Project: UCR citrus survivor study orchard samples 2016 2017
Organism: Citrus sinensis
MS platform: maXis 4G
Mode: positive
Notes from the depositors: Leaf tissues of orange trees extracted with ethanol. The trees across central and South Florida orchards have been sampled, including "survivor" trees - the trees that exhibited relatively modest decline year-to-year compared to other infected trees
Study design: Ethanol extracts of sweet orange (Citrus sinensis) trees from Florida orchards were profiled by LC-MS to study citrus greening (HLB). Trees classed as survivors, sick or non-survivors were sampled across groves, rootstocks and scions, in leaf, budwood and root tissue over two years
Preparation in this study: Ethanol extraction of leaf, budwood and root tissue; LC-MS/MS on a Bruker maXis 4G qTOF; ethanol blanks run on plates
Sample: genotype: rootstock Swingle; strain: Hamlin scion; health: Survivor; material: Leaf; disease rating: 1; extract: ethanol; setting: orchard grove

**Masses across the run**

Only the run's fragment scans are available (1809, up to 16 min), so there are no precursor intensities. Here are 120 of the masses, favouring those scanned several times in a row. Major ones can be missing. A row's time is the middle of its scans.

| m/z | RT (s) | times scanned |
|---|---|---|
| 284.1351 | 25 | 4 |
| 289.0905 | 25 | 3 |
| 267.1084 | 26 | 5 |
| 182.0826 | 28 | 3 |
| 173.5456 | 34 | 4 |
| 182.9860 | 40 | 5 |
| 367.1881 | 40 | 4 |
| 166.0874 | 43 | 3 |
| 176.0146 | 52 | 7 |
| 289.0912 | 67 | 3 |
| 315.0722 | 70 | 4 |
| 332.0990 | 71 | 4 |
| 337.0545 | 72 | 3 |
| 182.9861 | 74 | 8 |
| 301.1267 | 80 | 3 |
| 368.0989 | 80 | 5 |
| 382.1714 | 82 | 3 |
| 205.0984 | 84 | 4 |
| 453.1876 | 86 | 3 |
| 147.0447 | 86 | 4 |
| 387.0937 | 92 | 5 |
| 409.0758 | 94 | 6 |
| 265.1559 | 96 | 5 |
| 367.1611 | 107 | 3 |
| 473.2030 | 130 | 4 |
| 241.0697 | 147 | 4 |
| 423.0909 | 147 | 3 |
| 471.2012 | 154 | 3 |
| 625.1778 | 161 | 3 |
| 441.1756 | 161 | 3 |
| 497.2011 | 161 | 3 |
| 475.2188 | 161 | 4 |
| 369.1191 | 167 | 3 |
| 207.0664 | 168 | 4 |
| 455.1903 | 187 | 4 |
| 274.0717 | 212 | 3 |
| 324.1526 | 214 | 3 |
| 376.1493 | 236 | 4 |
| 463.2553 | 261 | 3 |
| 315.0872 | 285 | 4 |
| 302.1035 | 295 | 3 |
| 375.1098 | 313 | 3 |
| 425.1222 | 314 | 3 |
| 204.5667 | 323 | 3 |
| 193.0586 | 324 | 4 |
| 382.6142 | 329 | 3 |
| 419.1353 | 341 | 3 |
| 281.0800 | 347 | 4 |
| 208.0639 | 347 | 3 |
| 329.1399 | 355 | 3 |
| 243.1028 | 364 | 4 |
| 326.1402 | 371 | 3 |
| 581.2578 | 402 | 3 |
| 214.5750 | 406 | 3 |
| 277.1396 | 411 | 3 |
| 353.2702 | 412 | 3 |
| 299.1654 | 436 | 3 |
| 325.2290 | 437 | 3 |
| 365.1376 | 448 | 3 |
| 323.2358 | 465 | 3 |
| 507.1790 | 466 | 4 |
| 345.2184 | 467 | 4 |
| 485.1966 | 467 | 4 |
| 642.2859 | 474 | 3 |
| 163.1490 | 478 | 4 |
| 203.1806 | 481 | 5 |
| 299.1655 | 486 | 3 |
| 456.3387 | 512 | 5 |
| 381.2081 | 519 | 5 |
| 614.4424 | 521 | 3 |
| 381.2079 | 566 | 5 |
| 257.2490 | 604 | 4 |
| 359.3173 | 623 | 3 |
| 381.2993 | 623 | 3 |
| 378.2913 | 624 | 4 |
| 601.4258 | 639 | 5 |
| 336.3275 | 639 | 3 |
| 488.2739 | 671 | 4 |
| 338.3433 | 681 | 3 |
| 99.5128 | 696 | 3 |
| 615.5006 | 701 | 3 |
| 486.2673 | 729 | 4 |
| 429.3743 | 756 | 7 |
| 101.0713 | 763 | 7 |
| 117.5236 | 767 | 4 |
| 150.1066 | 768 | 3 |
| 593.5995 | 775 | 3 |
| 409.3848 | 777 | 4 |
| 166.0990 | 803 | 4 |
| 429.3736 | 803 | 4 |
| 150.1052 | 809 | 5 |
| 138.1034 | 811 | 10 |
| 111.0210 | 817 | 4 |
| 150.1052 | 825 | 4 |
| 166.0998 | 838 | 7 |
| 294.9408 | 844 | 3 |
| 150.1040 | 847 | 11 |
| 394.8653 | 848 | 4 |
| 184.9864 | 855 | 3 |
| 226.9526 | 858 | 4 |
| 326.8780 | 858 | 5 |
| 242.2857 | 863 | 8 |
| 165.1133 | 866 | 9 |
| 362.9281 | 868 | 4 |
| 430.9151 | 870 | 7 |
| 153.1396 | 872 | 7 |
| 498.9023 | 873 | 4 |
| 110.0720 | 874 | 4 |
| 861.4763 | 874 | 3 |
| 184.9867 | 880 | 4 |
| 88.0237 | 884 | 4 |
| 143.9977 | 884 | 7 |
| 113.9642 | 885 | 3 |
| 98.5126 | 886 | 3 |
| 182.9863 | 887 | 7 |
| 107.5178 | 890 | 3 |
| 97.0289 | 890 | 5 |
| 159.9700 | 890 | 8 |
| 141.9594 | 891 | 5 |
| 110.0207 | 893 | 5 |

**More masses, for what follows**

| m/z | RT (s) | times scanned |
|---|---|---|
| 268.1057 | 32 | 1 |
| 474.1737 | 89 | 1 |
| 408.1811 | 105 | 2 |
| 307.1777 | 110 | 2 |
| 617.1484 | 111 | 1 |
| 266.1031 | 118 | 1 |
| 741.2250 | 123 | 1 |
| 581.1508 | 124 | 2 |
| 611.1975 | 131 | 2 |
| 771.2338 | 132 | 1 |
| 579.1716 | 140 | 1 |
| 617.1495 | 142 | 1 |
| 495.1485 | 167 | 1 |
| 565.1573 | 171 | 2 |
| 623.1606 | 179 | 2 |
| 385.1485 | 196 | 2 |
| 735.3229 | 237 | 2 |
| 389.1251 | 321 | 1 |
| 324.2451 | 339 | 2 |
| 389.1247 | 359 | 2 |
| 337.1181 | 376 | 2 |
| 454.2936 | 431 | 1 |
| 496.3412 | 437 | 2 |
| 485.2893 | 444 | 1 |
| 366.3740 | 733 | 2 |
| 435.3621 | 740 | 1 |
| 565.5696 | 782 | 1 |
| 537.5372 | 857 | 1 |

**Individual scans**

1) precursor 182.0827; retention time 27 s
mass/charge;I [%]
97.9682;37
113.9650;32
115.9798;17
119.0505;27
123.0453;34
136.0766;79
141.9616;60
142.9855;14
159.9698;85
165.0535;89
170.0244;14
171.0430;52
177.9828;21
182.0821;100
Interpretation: Likely Tyrosine, NC(Cc1ccc(O)cc1)C(=O)O (C9H11NO3, [M+H]+). Some main peaks are unassigned, so the spectrum may be mixed.

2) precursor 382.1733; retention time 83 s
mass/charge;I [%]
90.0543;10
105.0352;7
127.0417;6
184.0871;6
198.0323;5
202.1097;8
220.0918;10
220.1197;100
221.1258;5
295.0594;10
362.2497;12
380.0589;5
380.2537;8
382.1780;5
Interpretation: [M+H]+ of C16H23N5O6; a weak lead is Zeatin-o-glucoside, CC(=CCNc1ncnc2nc[nH]c12)COC1OC(CO)C(O)C(O)C1O or something close to it.
Peak formulas, by exact mass: 90.0543 C3H8NO2+; 184.0871 C11H10N3+; 220.0918 C7H14N3O5+; 220.1197 C10H14N5O+

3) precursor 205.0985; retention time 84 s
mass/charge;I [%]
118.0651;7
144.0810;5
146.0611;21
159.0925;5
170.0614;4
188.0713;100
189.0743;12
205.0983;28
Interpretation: Neutral formula C11H12N2O2 ([M+H]+); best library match Tryptophan, SMILES c1cccc2[nH]cc(CC(N)C(=O)O)c12. Ambiguous: O=C(O)CNCc1c[nH]c2ccccc12 fits too. Belongs to Organoheterocyclic compounds / Indoles and derivatives.
Peak formulas, by exact mass: 118.0651 C8H8N+ loss of C3H5NO2; 144.0810 C10H10N+ loss of CH3NO2; 146.0611 C9H8NO+ loss of C2H5NO; 159.0925 C10H11N2+ loss of CH2O2; 188.0713 C11H10NO2+ loss of NH3; 205.0983 C11H13N2O2+ (precursor)

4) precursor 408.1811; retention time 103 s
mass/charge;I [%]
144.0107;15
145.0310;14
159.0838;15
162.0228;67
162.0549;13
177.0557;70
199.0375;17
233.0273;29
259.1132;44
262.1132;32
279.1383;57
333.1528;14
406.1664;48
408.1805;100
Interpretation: [M+H]+ of C16H29N3O7S; a weak lead is CCCC(CCO)SCC(NC(=O)CCC(N)C(=O)O)C(=O)NCC(=O)O or something close to it. Class: Carboxylic acids and derivatives.
Ranked candidates for C16H29N3O7S [M+H]+: CCCC(CCO)SCC(NC(=O)CCC(N)C(=O)O)C(=O)NCC(=O)O 23%; other 77%
Peak formulas, by exact mass: 144.0107 C5H6NO2S+; 145.0310 C6H9O2S+; 159.0838 C8H15OS+; 162.0228 C5H8NO3S+; 162.0549 C9H8NO2+; 177.0557 C10H9O3+; 279.1383 C11H23N2O4S+; 408.1805 C16H30N3O7S+ (precursor)

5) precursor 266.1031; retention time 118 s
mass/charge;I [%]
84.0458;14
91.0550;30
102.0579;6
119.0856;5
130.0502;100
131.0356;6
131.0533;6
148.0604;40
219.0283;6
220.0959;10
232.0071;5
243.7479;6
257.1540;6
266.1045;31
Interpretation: Likely N-Phenylacetylglutamic acid, O=C(O)CCC(NC(=O)Cc1ccccc1)C(=O)O (C13H15NO5, [M+H]+). Class: Carboxylic acids and derivatives.
Ranked candidates for C13H15NO5 [M+H]+: N-Phenylacetylglutamic acid, O=C(O)CCC(NC(=O)Cc1ccccc1)C(=O)O 80%; other 20%
Peak formulas, by exact mass: 91.0550 C7H7+ benzyl/tropylium; 119.0856 C9H11+; 130.0502 C5H8NO3+; 148.0604 C5H10NO4+; 220.0959 C12H14NO3+ loss of CH2O2; 266.1045 C13H16NO5+ (precursor)

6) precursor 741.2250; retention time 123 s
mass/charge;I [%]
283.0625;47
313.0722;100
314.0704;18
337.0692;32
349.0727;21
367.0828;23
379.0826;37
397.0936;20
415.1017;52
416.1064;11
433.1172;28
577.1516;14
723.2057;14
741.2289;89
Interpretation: [M+H]+ of C33H40O19; a weak lead is 7-O-[alpha-rhamnosyl-(1->2)-glucosyl]isovitexin, CC1OC(OC2C(Oc3cc4oc(-c5ccc(O)cc5)cc(=O)c4c(O)c3C3OC(CO)C(O)C(O)C3O)OC(CO)C(O)C2O)C(O)C(O)C1O or something close to it. Class: Flavonoids.
Peak formulas, by exact mass: 313.0722 C17H13O6+; 337.0692 C19H13O6+; 349.0727 C20H13O6+; 367.0828 C20H15O7+; 379.0826 C21H15O7+; 415.1017 C21H19O9+; 433.1172 C14H25O15+; 577.1516 C27H29O14+; 723.2057 C33H39O18+ loss of H2O; 741.2289 C33H41O19+ (precursor)

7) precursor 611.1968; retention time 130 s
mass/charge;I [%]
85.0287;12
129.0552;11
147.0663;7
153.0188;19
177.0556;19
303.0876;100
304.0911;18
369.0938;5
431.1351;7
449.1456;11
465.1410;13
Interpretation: Hesperidin, C28H34O15, [M+H]+, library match (level 2). SMILES Oc1cc(C2CC(=O)c3c(O)cc(OC4OC(COC5OC(C)C(O)C(O)C5O)C(O)C(O)C4O)cc3O2)ccc1OC Alternative with the same formula: 7-[(2-O-alpha-L-Rhamnopyranosyl-beta-D-glucopyranosyl)oxy]-4',5-dihydroxy-3'-methoxyflavanone (COc1cc(C2CC(=O)c3c(O)cc(OC4OC(CO)C(O)C(O)C4OC4OC(C)C(O)C(O)C4O)cc3O2)ccc1O). Belongs to Flavonoids.
Peak formulas, by exact mass: 85.0287 C4H5O2+; 129.0552 C6H9O3+; 147.0663 C6H11O4+; 153.0188 C7H5O4+; 177.0556 C10H9O3+; 303.0876 C16H15O6+; 369.0938 C20H17O7+; 431.1351 C22H23O9+; 449.1456 C22H25O10+; 465.1410 C22H25O11+

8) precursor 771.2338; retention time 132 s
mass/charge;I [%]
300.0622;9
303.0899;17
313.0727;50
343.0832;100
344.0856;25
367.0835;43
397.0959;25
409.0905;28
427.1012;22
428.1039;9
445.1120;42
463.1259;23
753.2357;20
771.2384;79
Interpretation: [M+H]+ of C34H42O20; a weak lead is 7-O-[alpha-rhamnosyl-(1->2)-glucosyl]isoscoparin, COc1cc(-c2cc(=O)c3c(O)c(C4OC(CO)C(O)C(O)C4O)c(OC4OC(CO)C(O)C(O)C4OC4OC(C)C(O)C(O)C4O)cc3o2)ccc1O or something close to it. Class: Flavonoids.
Peak formulas, by exact mass: 303.0899 C9H19O11+; 313.0727 C17H13O6+; 343.0832 C18H15O7+; 397.0959 C14H21O13+; 409.0905 C22H17O8+; 427.1012 C22H19O9+; 445.1120 C22H21O10+; 771.2384 C34H43O20+ (precursor)

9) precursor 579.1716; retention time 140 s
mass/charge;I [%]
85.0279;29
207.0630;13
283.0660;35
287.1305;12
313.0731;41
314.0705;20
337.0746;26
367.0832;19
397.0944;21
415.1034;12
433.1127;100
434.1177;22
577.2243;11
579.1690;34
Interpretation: [M+H]+ of C27H30O14: Vitexin-2''-O-rhamnoside, CC1OC(OC2C(c3c(O)cc(O)c4c(=O)cc(-c5ccc(O)cc5)oc34)OC(CO)C(O)C2O)C(O)C(O)C1O, or an isomer much like it.
Ranked candidates for C27H30O14 [M+H]+: Vitexin-2''-O-rhamnoside, CC1OC(OC2C(c3c(O)cc(O)c4c(=O)cc(-c5ccc(O)cc5)oc34)OC(CO)C(O)C2O)C(O)C(O)C1O 46%; isovitexin 2''-O-rhamnoside, CC1OC(OC2C(c3c(O)cc4oc(-c5ccc(O)cc5)cc(=O)c4c3O)OC(CO)C(O)C2O)C(O)C(O)C1O 3%; other 51%
Peak formulas, by exact mass: 85.0279 C4H5O2+; 283.0660 C9H15O10+; 337.0746 C12H17O11+; 367.0832 C20H15O7+; 415.1034 C21H19O9+; 433.1127 C21H21O10+; 579.1690 C27H31O14+ (precursor)

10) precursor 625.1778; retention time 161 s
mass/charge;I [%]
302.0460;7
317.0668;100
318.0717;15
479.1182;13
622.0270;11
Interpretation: Formula C28H32O16, ion [M+H]+. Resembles isorhamnetin-3-O-rutinoside (COc1cc(-c2oc3cc(O)cc(O)c3c(=O)c2OC2OC(COC3OC(C)C(O)C(O)C3O)C(O)C(O)C2O)ccc1O) but not peak for peak; possibly an isomer. The isomer Isorhamnetin 3-O-neohesperidoside (COc1cc(-c2oc3cc(O)cc(O)c3c(=O)c2OC2OC(CO)C(O)C(O)C2OC2OC(C)C(O)C(O)C2O)ccc1O) fits about as well. Class: Flavonoids.
Peak formulas, by exact mass: 317.0668 C16H13O7+; 479.1182 C22H23O12+

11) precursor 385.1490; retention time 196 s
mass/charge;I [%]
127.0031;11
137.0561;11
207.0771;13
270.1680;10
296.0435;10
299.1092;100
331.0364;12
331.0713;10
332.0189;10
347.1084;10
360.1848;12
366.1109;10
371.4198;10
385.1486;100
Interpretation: [M+H]+ of C22H24O4S; a weak lead is Elafibranor, CSc1ccc(C(=O)C=Cc2cc(C)c(OC(C)(C)C(=O)O)c(C)c2)cc1 or something close to it. A better scan would help confirm this.
Ranked candidates for C22H24O4S [M+H]+: Elafibranor, CSc1ccc(C(=O)C=Cc2cc(C)c(OC(C)(C)C(=O)O)c(C)c2)cc1 34%; other 66%
Peak formulas, by exact mass: 127.0031 C5H3O4+; 299.1092 C18H19O2S+ loss of C4H6O2; 385.1486 C22H25O4S+ (precursor)

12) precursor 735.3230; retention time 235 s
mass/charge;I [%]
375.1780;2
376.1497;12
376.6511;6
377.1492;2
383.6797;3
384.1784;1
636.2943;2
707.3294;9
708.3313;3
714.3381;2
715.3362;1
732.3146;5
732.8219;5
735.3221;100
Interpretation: [M+Na]+ of C37H44N8O7; a weak lead is Citrusin II, CC1NC(=O)C2CCCN2C(=O)CNC(=O)CNC(=O)C(Cc2c[nH]c3ccccc23)NC(=O)C(Cc2ccccc2)NC(=O)C2CCCN2C1=O or something close to it.
Peak formulas, by exact mass: 707.3294 C36H44N8NaO6+ loss of CO; 735.3221 C37H44N8NaO7+ (precursor)

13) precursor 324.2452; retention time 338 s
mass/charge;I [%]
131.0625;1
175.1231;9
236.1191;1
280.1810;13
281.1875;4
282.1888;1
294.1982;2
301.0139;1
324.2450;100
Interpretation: Tentatively 4-[4-(diethylamino)benzenecarboximidoyl]-N,N-diethylaniline, CCN(CC)c1ccc(C(=N)c2ccc(N(CC)CC)cc2)cc1 (C21H29N3, [M+H]+). Class: Benzene and substituted derivatives.
Ranked candidates for C21H29N3 [M+H]+: 4-[4-(diethylamino)benzenecarboximidoyl]-N,N-diethylaniline, CCN(CC)c1ccc(C(=N)c2ccc(N(CC)CC)cc2)cc1 70%; 4-[[4-(diethylamino)phenyl]iminomethyl]-N,N-diethylaniline, CCN(CC)c1ccc(C=Nc2ccc(N(CC)CC)cc2)cc1 3%; other 27%
Peak formulas, by exact mass: 175.1231 C11H15N2+; 280.1810 C18H22N3+ loss of C3H8; 294.1982 C19H24N3+ loss of C2H6; 324.2450 C21H30N3+ (precursor)

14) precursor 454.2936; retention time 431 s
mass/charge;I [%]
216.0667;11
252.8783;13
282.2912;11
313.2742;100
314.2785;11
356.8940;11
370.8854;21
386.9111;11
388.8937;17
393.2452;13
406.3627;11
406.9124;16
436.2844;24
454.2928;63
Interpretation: Fragments are those of a lysophosphatidylethanolamine. Mass fits LPE 16:0, C21H44NO7P, as [M+H]+. The spectrum gives chain length, not branching or attachment site.
Peak formulas, by exact mass: 313.2742 C19H37O3+; 436.2844 C21H43NO6P+ loss of H2O; 454.2928 C21H45NO7P+ (precursor)

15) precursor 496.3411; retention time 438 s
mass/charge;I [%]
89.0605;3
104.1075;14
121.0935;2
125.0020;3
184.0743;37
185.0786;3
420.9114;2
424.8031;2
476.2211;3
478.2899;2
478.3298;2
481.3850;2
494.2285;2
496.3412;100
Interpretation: Lipid: LPC 16:0 (C24H50NO7P, [M+H]+).
Peak formulas, by exact mass: 104.1075 C5H14NO+; 478.3298 C24H49NO6P+ loss of H2O; 496.3412 C24H51NO7P+ (precursor)

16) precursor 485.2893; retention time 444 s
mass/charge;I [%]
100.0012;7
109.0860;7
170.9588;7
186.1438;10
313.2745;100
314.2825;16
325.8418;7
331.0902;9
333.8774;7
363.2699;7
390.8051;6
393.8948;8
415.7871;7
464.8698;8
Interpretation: Likely the lipid LPG 16:0 (C22H45O9P, [M+H]+).
Peak formulas, by exact mass: 313.2745 C19H37O3+

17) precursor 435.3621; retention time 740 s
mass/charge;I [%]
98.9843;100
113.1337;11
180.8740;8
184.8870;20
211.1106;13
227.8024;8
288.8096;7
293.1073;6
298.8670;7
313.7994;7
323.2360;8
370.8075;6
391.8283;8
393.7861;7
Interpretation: Tentatively Tris(2-ethylhexyl)phosphate, CCCCC(CC)COP(=O)(OCC(CC)CCCC)OCC(CC)CCCC (C24H51O4P, [M+H]+). Class: Organic phosphoric acids and derivatives.
Ranked candidates for C24H51O4P [M+H]+: Tris(2-ethylhexyl)phosphate, CCCCC(CC)COP(=O)(OCC(CC)CCCC)OCC(CC)CCCC 58%; other 42%
Peak formulas, by exact mass: 98.9843 H4O4P+; 113.1337 C8H17+; 323.2360 C16H36O4P+

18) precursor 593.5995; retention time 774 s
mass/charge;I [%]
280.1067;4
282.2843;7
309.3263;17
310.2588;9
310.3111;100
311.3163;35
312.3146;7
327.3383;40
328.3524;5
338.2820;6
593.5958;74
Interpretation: [M+H]+ of C38H76N2O2; probably CCCCCCCCCCCCCCCCCC(=O)NCCNC(=O)CCCCCCCCCCCCCCCCC or a near isomer. Class: Fatty Acyls.
Peak formulas, by exact mass: 309.3263 C20H41N2+; 310.3111 C20H40NO+; 327.3383 C20H43N2O+; 593.5958 C38H77N2O2+ (precursor)

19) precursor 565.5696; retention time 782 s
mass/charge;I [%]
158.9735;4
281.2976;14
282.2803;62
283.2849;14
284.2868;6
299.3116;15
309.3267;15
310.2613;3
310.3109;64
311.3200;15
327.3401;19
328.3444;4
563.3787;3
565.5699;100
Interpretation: [M+H]+ of C36H72N2O2; probably N-[2-(hexadecanoylamino)ethyl]octadecanamide, CCCCCCCCCCCCCCCCCC(=O)NCCNC(=O)CCCCCCCCCCCCCCC or a near isomer.
Peak formulas, by exact mass: 282.2803 C18H36NO+; 309.3267 C20H41N2+; 310.3109 C20H40NO+; 565.5699 C36H73N2O2+ (precursor)

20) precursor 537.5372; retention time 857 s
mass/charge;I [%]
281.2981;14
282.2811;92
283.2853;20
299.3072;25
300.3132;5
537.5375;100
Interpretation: [M+H]+ of C34H68N2O2; a weak lead is N-[2-(hexadecanoylamino)ethyl]hexadecanamide, CCCCCCCCCCCCCCCC(=O)NCCNC(=O)CCCCCCCCCCCCCCC or something close to it. Class: Fatty Acyls.
Peak formulas, by exact mass: 282.2811 C18H36NO+; 299.3072 C18H39N2O+; 537.5375 C34H69N2O2+ (precursor)

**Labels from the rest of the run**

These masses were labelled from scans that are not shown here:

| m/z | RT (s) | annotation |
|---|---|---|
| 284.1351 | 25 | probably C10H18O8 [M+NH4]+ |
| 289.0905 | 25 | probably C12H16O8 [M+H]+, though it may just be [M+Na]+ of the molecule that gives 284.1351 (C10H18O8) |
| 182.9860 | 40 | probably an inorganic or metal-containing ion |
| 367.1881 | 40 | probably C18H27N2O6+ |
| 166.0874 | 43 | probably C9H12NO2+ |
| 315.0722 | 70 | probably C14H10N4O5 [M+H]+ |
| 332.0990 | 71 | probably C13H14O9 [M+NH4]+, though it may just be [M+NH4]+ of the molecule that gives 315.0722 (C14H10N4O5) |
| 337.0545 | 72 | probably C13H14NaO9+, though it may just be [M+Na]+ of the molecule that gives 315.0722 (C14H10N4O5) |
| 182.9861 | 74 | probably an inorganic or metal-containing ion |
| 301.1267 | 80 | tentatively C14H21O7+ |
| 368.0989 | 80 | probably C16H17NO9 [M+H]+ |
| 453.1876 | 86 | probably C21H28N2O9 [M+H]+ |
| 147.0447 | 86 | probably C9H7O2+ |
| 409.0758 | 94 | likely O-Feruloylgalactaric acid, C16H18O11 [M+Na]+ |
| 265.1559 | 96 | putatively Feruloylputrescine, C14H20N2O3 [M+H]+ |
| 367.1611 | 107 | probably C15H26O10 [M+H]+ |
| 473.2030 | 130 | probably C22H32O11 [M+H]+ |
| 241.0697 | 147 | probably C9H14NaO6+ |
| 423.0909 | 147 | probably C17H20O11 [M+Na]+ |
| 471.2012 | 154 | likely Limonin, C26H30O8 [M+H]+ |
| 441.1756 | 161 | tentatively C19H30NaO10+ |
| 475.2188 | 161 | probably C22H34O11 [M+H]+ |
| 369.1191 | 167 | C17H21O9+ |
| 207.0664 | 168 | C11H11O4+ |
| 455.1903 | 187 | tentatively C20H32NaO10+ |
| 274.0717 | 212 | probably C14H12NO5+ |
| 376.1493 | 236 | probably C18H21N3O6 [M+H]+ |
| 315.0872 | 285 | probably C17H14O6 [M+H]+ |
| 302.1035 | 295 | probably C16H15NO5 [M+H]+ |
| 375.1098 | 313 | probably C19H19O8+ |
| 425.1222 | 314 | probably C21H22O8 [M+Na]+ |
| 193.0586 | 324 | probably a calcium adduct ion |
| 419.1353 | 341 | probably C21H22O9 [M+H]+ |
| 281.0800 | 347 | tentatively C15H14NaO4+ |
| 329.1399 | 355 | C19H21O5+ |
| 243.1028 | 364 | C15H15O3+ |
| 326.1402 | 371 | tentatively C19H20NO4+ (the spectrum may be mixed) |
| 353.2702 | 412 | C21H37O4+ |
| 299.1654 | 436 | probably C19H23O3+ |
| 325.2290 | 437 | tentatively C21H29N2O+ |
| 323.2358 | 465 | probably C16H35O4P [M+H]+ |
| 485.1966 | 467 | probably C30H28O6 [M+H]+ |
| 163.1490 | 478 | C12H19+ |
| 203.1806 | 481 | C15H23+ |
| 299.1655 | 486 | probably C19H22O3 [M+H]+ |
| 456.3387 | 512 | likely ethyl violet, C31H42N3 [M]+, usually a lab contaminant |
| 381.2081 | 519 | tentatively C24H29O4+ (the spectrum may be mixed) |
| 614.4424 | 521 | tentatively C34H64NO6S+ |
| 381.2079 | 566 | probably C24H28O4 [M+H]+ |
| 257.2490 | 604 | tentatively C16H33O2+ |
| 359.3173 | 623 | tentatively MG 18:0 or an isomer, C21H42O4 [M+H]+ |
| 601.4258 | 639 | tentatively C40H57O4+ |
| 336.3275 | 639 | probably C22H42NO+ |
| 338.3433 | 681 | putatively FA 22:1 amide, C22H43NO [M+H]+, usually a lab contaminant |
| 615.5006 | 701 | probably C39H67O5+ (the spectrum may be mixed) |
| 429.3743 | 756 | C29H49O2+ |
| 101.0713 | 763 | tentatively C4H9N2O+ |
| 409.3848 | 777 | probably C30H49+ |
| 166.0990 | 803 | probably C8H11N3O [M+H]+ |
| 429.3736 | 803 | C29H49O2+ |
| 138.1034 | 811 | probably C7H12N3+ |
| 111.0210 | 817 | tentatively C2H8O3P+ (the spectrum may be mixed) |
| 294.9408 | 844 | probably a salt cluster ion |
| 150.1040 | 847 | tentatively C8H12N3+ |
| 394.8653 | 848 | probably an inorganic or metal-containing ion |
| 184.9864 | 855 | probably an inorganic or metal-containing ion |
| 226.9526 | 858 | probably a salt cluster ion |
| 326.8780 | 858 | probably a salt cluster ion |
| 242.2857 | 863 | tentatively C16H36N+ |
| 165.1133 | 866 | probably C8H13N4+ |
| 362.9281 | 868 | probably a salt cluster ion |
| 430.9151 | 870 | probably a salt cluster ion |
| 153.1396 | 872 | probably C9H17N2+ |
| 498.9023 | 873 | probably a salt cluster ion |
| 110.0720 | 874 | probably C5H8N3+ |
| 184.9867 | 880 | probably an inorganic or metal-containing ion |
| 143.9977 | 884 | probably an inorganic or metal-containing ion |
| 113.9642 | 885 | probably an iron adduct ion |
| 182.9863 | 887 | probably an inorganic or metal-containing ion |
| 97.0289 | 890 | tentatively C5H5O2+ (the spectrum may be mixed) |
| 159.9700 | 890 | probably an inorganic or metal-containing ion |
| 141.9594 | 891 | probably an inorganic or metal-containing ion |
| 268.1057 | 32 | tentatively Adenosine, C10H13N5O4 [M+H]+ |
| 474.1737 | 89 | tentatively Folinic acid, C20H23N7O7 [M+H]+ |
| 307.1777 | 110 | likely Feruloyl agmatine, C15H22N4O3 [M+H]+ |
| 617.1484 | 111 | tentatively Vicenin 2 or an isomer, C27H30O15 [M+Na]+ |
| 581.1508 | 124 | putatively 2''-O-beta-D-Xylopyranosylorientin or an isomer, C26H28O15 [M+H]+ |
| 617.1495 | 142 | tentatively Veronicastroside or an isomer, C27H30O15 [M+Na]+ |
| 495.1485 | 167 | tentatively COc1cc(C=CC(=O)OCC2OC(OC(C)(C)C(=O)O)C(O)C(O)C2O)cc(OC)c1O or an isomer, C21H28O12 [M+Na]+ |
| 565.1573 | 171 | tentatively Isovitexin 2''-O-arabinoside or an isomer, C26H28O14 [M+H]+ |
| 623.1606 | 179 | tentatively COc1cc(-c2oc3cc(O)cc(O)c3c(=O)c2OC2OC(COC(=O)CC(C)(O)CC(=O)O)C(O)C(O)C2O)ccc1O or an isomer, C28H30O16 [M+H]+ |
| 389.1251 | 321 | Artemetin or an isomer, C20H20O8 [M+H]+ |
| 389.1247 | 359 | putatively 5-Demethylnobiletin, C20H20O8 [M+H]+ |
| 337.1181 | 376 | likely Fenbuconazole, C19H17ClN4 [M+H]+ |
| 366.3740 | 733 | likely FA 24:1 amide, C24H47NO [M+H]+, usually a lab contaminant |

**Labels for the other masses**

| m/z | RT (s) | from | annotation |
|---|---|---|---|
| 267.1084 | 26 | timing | probably [M+H]+ of the molecule that gives 284.1351 (C10H18O8) |
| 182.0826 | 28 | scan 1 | likely Tyrosine, C9H11NO3 [M+H]+ (the spectrum may be mixed) |
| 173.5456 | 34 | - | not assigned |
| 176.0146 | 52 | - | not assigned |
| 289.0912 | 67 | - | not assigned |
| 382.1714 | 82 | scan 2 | tentatively Zeatin-o-glucoside or an isomer, C16H23N5O6 [M+H]+ |
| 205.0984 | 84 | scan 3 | putatively Tryptophan or an isomer, C11H12N2O2 [M+H]+ |
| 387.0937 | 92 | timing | probably [M+H]+ of the molecule that gives 409.0758 (likely O-Feruloylgalactaric acid) |
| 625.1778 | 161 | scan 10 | tentatively isorhamnetin-3-O-rutinoside or an isomer, C28H32O16 [M+H]+ |
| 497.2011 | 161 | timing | probably [M+Na]+ of the molecule that gives 475.2188 (C22H34O11) |
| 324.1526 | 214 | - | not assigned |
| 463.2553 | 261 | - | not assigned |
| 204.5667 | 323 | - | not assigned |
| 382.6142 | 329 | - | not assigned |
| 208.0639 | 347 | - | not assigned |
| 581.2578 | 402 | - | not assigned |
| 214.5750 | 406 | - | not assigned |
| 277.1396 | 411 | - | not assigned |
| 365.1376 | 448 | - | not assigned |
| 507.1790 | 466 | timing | probably [M+Na]+ of the molecule that gives 485.1966 (C30H28O6) |
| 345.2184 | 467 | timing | probably [M+Na]+ of the molecule that gives 323.2358 (C16H35O4P) |
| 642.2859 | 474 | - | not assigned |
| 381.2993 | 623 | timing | probably [M+Na]+ of the molecule that gives 359.3173 (tentatively MG 18:0 or an isomer) |
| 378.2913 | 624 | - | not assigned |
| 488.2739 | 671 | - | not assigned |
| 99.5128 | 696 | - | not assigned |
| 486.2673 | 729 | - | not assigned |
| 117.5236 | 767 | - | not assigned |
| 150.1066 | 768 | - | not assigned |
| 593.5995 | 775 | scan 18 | likely CCCCCCCCCCCCCCCCCC(=O)NCCNC(=O)CCCCCCCCCCCCCCCCC or an isomer, C38H76N2O2 [M+H]+, usually a lab contaminant |
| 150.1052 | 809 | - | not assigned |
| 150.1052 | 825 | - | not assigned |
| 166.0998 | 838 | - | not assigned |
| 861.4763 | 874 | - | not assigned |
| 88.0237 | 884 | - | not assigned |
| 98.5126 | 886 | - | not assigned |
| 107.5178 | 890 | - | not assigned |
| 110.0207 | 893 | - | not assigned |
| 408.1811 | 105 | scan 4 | tentatively CCCC(CCO)SCC(NC(=O)CCC(N)C(=O)O)C(=O)NCC(=O)O or an isomer, C16H29N3O7S [M+H]+ |
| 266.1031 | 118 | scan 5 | likely N-Phenylacetylglutamic acid, C13H15NO5 [M+H]+ |
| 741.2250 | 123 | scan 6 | tentatively 7-O-[alpha-rhamnosyl-(1->2)-glucosyl]isovitexin or an isomer, C33H40O19 [M+H]+ |
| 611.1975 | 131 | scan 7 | putatively Hesperidin or an isomer, C28H34O15 [M+H]+ |
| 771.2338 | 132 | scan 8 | tentatively 7-O-[alpha-rhamnosyl-(1->2)-glucosyl]isoscoparin or an isomer, C34H42O20 [M+H]+ |
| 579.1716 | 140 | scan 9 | Vitexin-2''-O-rhamnoside or an isomer, C27H30O14 [M+H]+ |
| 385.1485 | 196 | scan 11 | tentatively Elafibranor or an isomer, C22H24O4S [M+H]+ |
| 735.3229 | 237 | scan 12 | tentatively Citrusin II or an isomer, C37H44N8O7 [M+Na]+ |
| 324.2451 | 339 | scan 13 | tentatively 4-[4-(diethylamino)benzenecarboximidoyl]-N,N-diethylaniline, C21H29N3 [M+H]+, usually a lab contaminant |
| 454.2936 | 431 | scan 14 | LPE 16:0, C21H44NO7P [M+H]+ |
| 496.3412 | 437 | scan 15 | LPC 16:0, C24H50NO7P [M+H]+ |
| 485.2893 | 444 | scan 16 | likely LPG 16:0, C22H45O9P [M+H]+ |
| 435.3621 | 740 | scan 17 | tentatively Tris(2-ethylhexyl)phosphate, C24H51O4P [M+H]+, usually a lab contaminant |
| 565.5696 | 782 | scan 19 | likely N-[2-(hexadecanoylamino)ethyl]octadecanamide or an isomer, C36H72N2O2 [M+H]+, usually a lab contaminant |
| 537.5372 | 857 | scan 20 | tentatively N-[2-(hexadecanoylamino)ethyl]hexadecanamide or an isomer, C34H68N2O2 [M+H]+, usually a lab contaminant |

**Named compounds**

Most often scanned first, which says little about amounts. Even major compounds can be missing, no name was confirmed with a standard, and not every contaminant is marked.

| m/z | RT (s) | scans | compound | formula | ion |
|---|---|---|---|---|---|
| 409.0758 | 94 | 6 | likely O-Feruloylgalactaric acid | C16H18O11 | [M+Na]+ |
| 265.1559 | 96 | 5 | putatively Feruloylputrescine | C14H20N2O3 | [M+H]+ |
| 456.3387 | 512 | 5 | likely ethyl violet, usually a lab contaminant | C31H42N3 | [M]+ |
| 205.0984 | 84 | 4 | putatively Tryptophan or an isomer | C11H12N2O2 | [M+H]+ |
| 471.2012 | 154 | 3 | likely Limonin | C26H30O8 | [M+H]+ |
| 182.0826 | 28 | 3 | likely Tyrosine (the spectrum may be mixed) | C9H11NO3 | [M+H]+ |
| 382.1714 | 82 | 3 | tentatively Zeatin-o-glucoside or an isomer | C16H23N5O6 | [M+H]+ |
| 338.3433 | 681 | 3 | putatively FA 22:1 amide, usually a lab contaminant | C22H43NO | [M+H]+ |
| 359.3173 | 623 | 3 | tentatively MG 18:0 or an isomer | C21H42O4 | [M+H]+ |
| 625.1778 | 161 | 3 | tentatively isorhamnetin-3-O-rutinoside or an isomer | C28H32O16 | [M+H]+ |
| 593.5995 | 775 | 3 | likely CCCCCCCCCCCCCCCCCC(=O)NCCNC(=O)CCCCCCCCCCCCCCCCC or an isomer, usually a lab contaminant | C38H76N2O2 | [M+H]+ |
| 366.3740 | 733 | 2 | likely FA 24:1 amide, usually a lab contaminant | C24H47NO | [M+H]+ |
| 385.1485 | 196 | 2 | tentatively Elafibranor or an isomer | C22H24O4S | [M+H]+ |
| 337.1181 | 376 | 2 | likely Fenbuconazole | C19H17ClN4 | [M+H]+ |
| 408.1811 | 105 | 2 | tentatively CCCC(CCO)SCC(NC(=O)CCC(N)C(=O)O)C(=O)NCC(=O)O or an isomer | C16H29N3O7S | [M+H]+ |
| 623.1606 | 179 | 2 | tentatively COc1cc(-c2oc3cc(O)cc(O)c3c(=O)c2OC2OC(COC(=O)CC(C)(O)CC(=O)O)C(O)C(O)C2O)ccc1O or an isomer | C28H30O16 | [M+H]+ |
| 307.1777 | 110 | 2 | likely Feruloyl agmatine | C15H22N4O3 | [M+H]+ |
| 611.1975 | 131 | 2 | putatively Hesperidin or an isomer | C28H34O15 | [M+H]+ |
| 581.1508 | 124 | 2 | putatively 2''-O-beta-D-Xylopyranosylorientin or an isomer | C26H28O15 | [M+H]+ |
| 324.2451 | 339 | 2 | tentatively 4-[4-(diethylamino)benzenecarboximidoyl]-N,N-diethylaniline, usually a lab contaminant | C21H29N3 | [M+H]+ |
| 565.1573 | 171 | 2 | tentatively Isovitexin 2''-O-arabinoside or an isomer | C26H28O14 | [M+H]+ |
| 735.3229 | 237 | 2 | tentatively Citrusin II or an isomer | C37H44N8O7 | [M+Na]+ |
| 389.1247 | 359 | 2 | putatively 5-Demethylnobiletin | C20H20O8 | [M+H]+ |
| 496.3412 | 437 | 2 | LPC 16:0 | C24H50NO7P | [M+H]+ |
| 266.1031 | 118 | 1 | likely N-Phenylacetylglutamic acid | C13H15NO5 | [M+H]+ |
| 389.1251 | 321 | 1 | Artemetin or an isomer | C20H20O8 | [M+H]+ |
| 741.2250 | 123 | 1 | tentatively 7-O-[alpha-rhamnosyl-(1->2)-glucosyl]isovitexin or an isomer | C33H40O19 | [M+H]+ |
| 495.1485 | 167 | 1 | tentatively COc1cc(C=CC(=O)OCC2OC(OC(C)(C)C(=O)O)C(O)C(O)C2O)cc(OC)c1O or an isomer | C21H28O12 | [M+Na]+ |
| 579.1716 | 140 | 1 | Vitexin-2''-O-rhamnoside or an isomer | C27H30O14 | [M+H]+ |
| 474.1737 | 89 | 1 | tentatively Folinic acid | C20H23N7O7 | [M+H]+ |
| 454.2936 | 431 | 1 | LPE 16:0 | C21H44NO7P | [M+H]+ |
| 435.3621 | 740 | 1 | tentatively Tris(2-ethylhexyl)phosphate, usually a lab contaminant | C24H51O4P | [M+H]+ |
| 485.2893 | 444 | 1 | likely LPG 16:0 | C22H45O9P | [M+H]+ |
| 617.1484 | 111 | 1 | tentatively Vicenin 2 or an isomer | C27H30O15 | [M+Na]+ |
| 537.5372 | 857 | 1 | tentatively N-[2-(hexadecanoylamino)ethyl]hexadecanamide or an isomer, usually a lab contaminant | C34H68N2O2 | [M+H]+ |
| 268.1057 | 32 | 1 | tentatively Adenosine | C10H13N5O4 | [M+H]+ |
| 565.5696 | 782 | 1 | likely N-[2-(hexadecanoylamino)ethyl]octadecanamide or an isomer, usually a lab contaminant | C36H72N2O2 | [M+H]+ |
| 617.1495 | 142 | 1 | tentatively Veronicastroside or an isomer | C27H30O15 | [M+Na]+ |
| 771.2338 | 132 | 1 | tentatively 7-O-[alpha-rhamnosyl-(1->2)-glucosyl]isoscoparin or an isomer | C34H42O20 | [M+H]+ |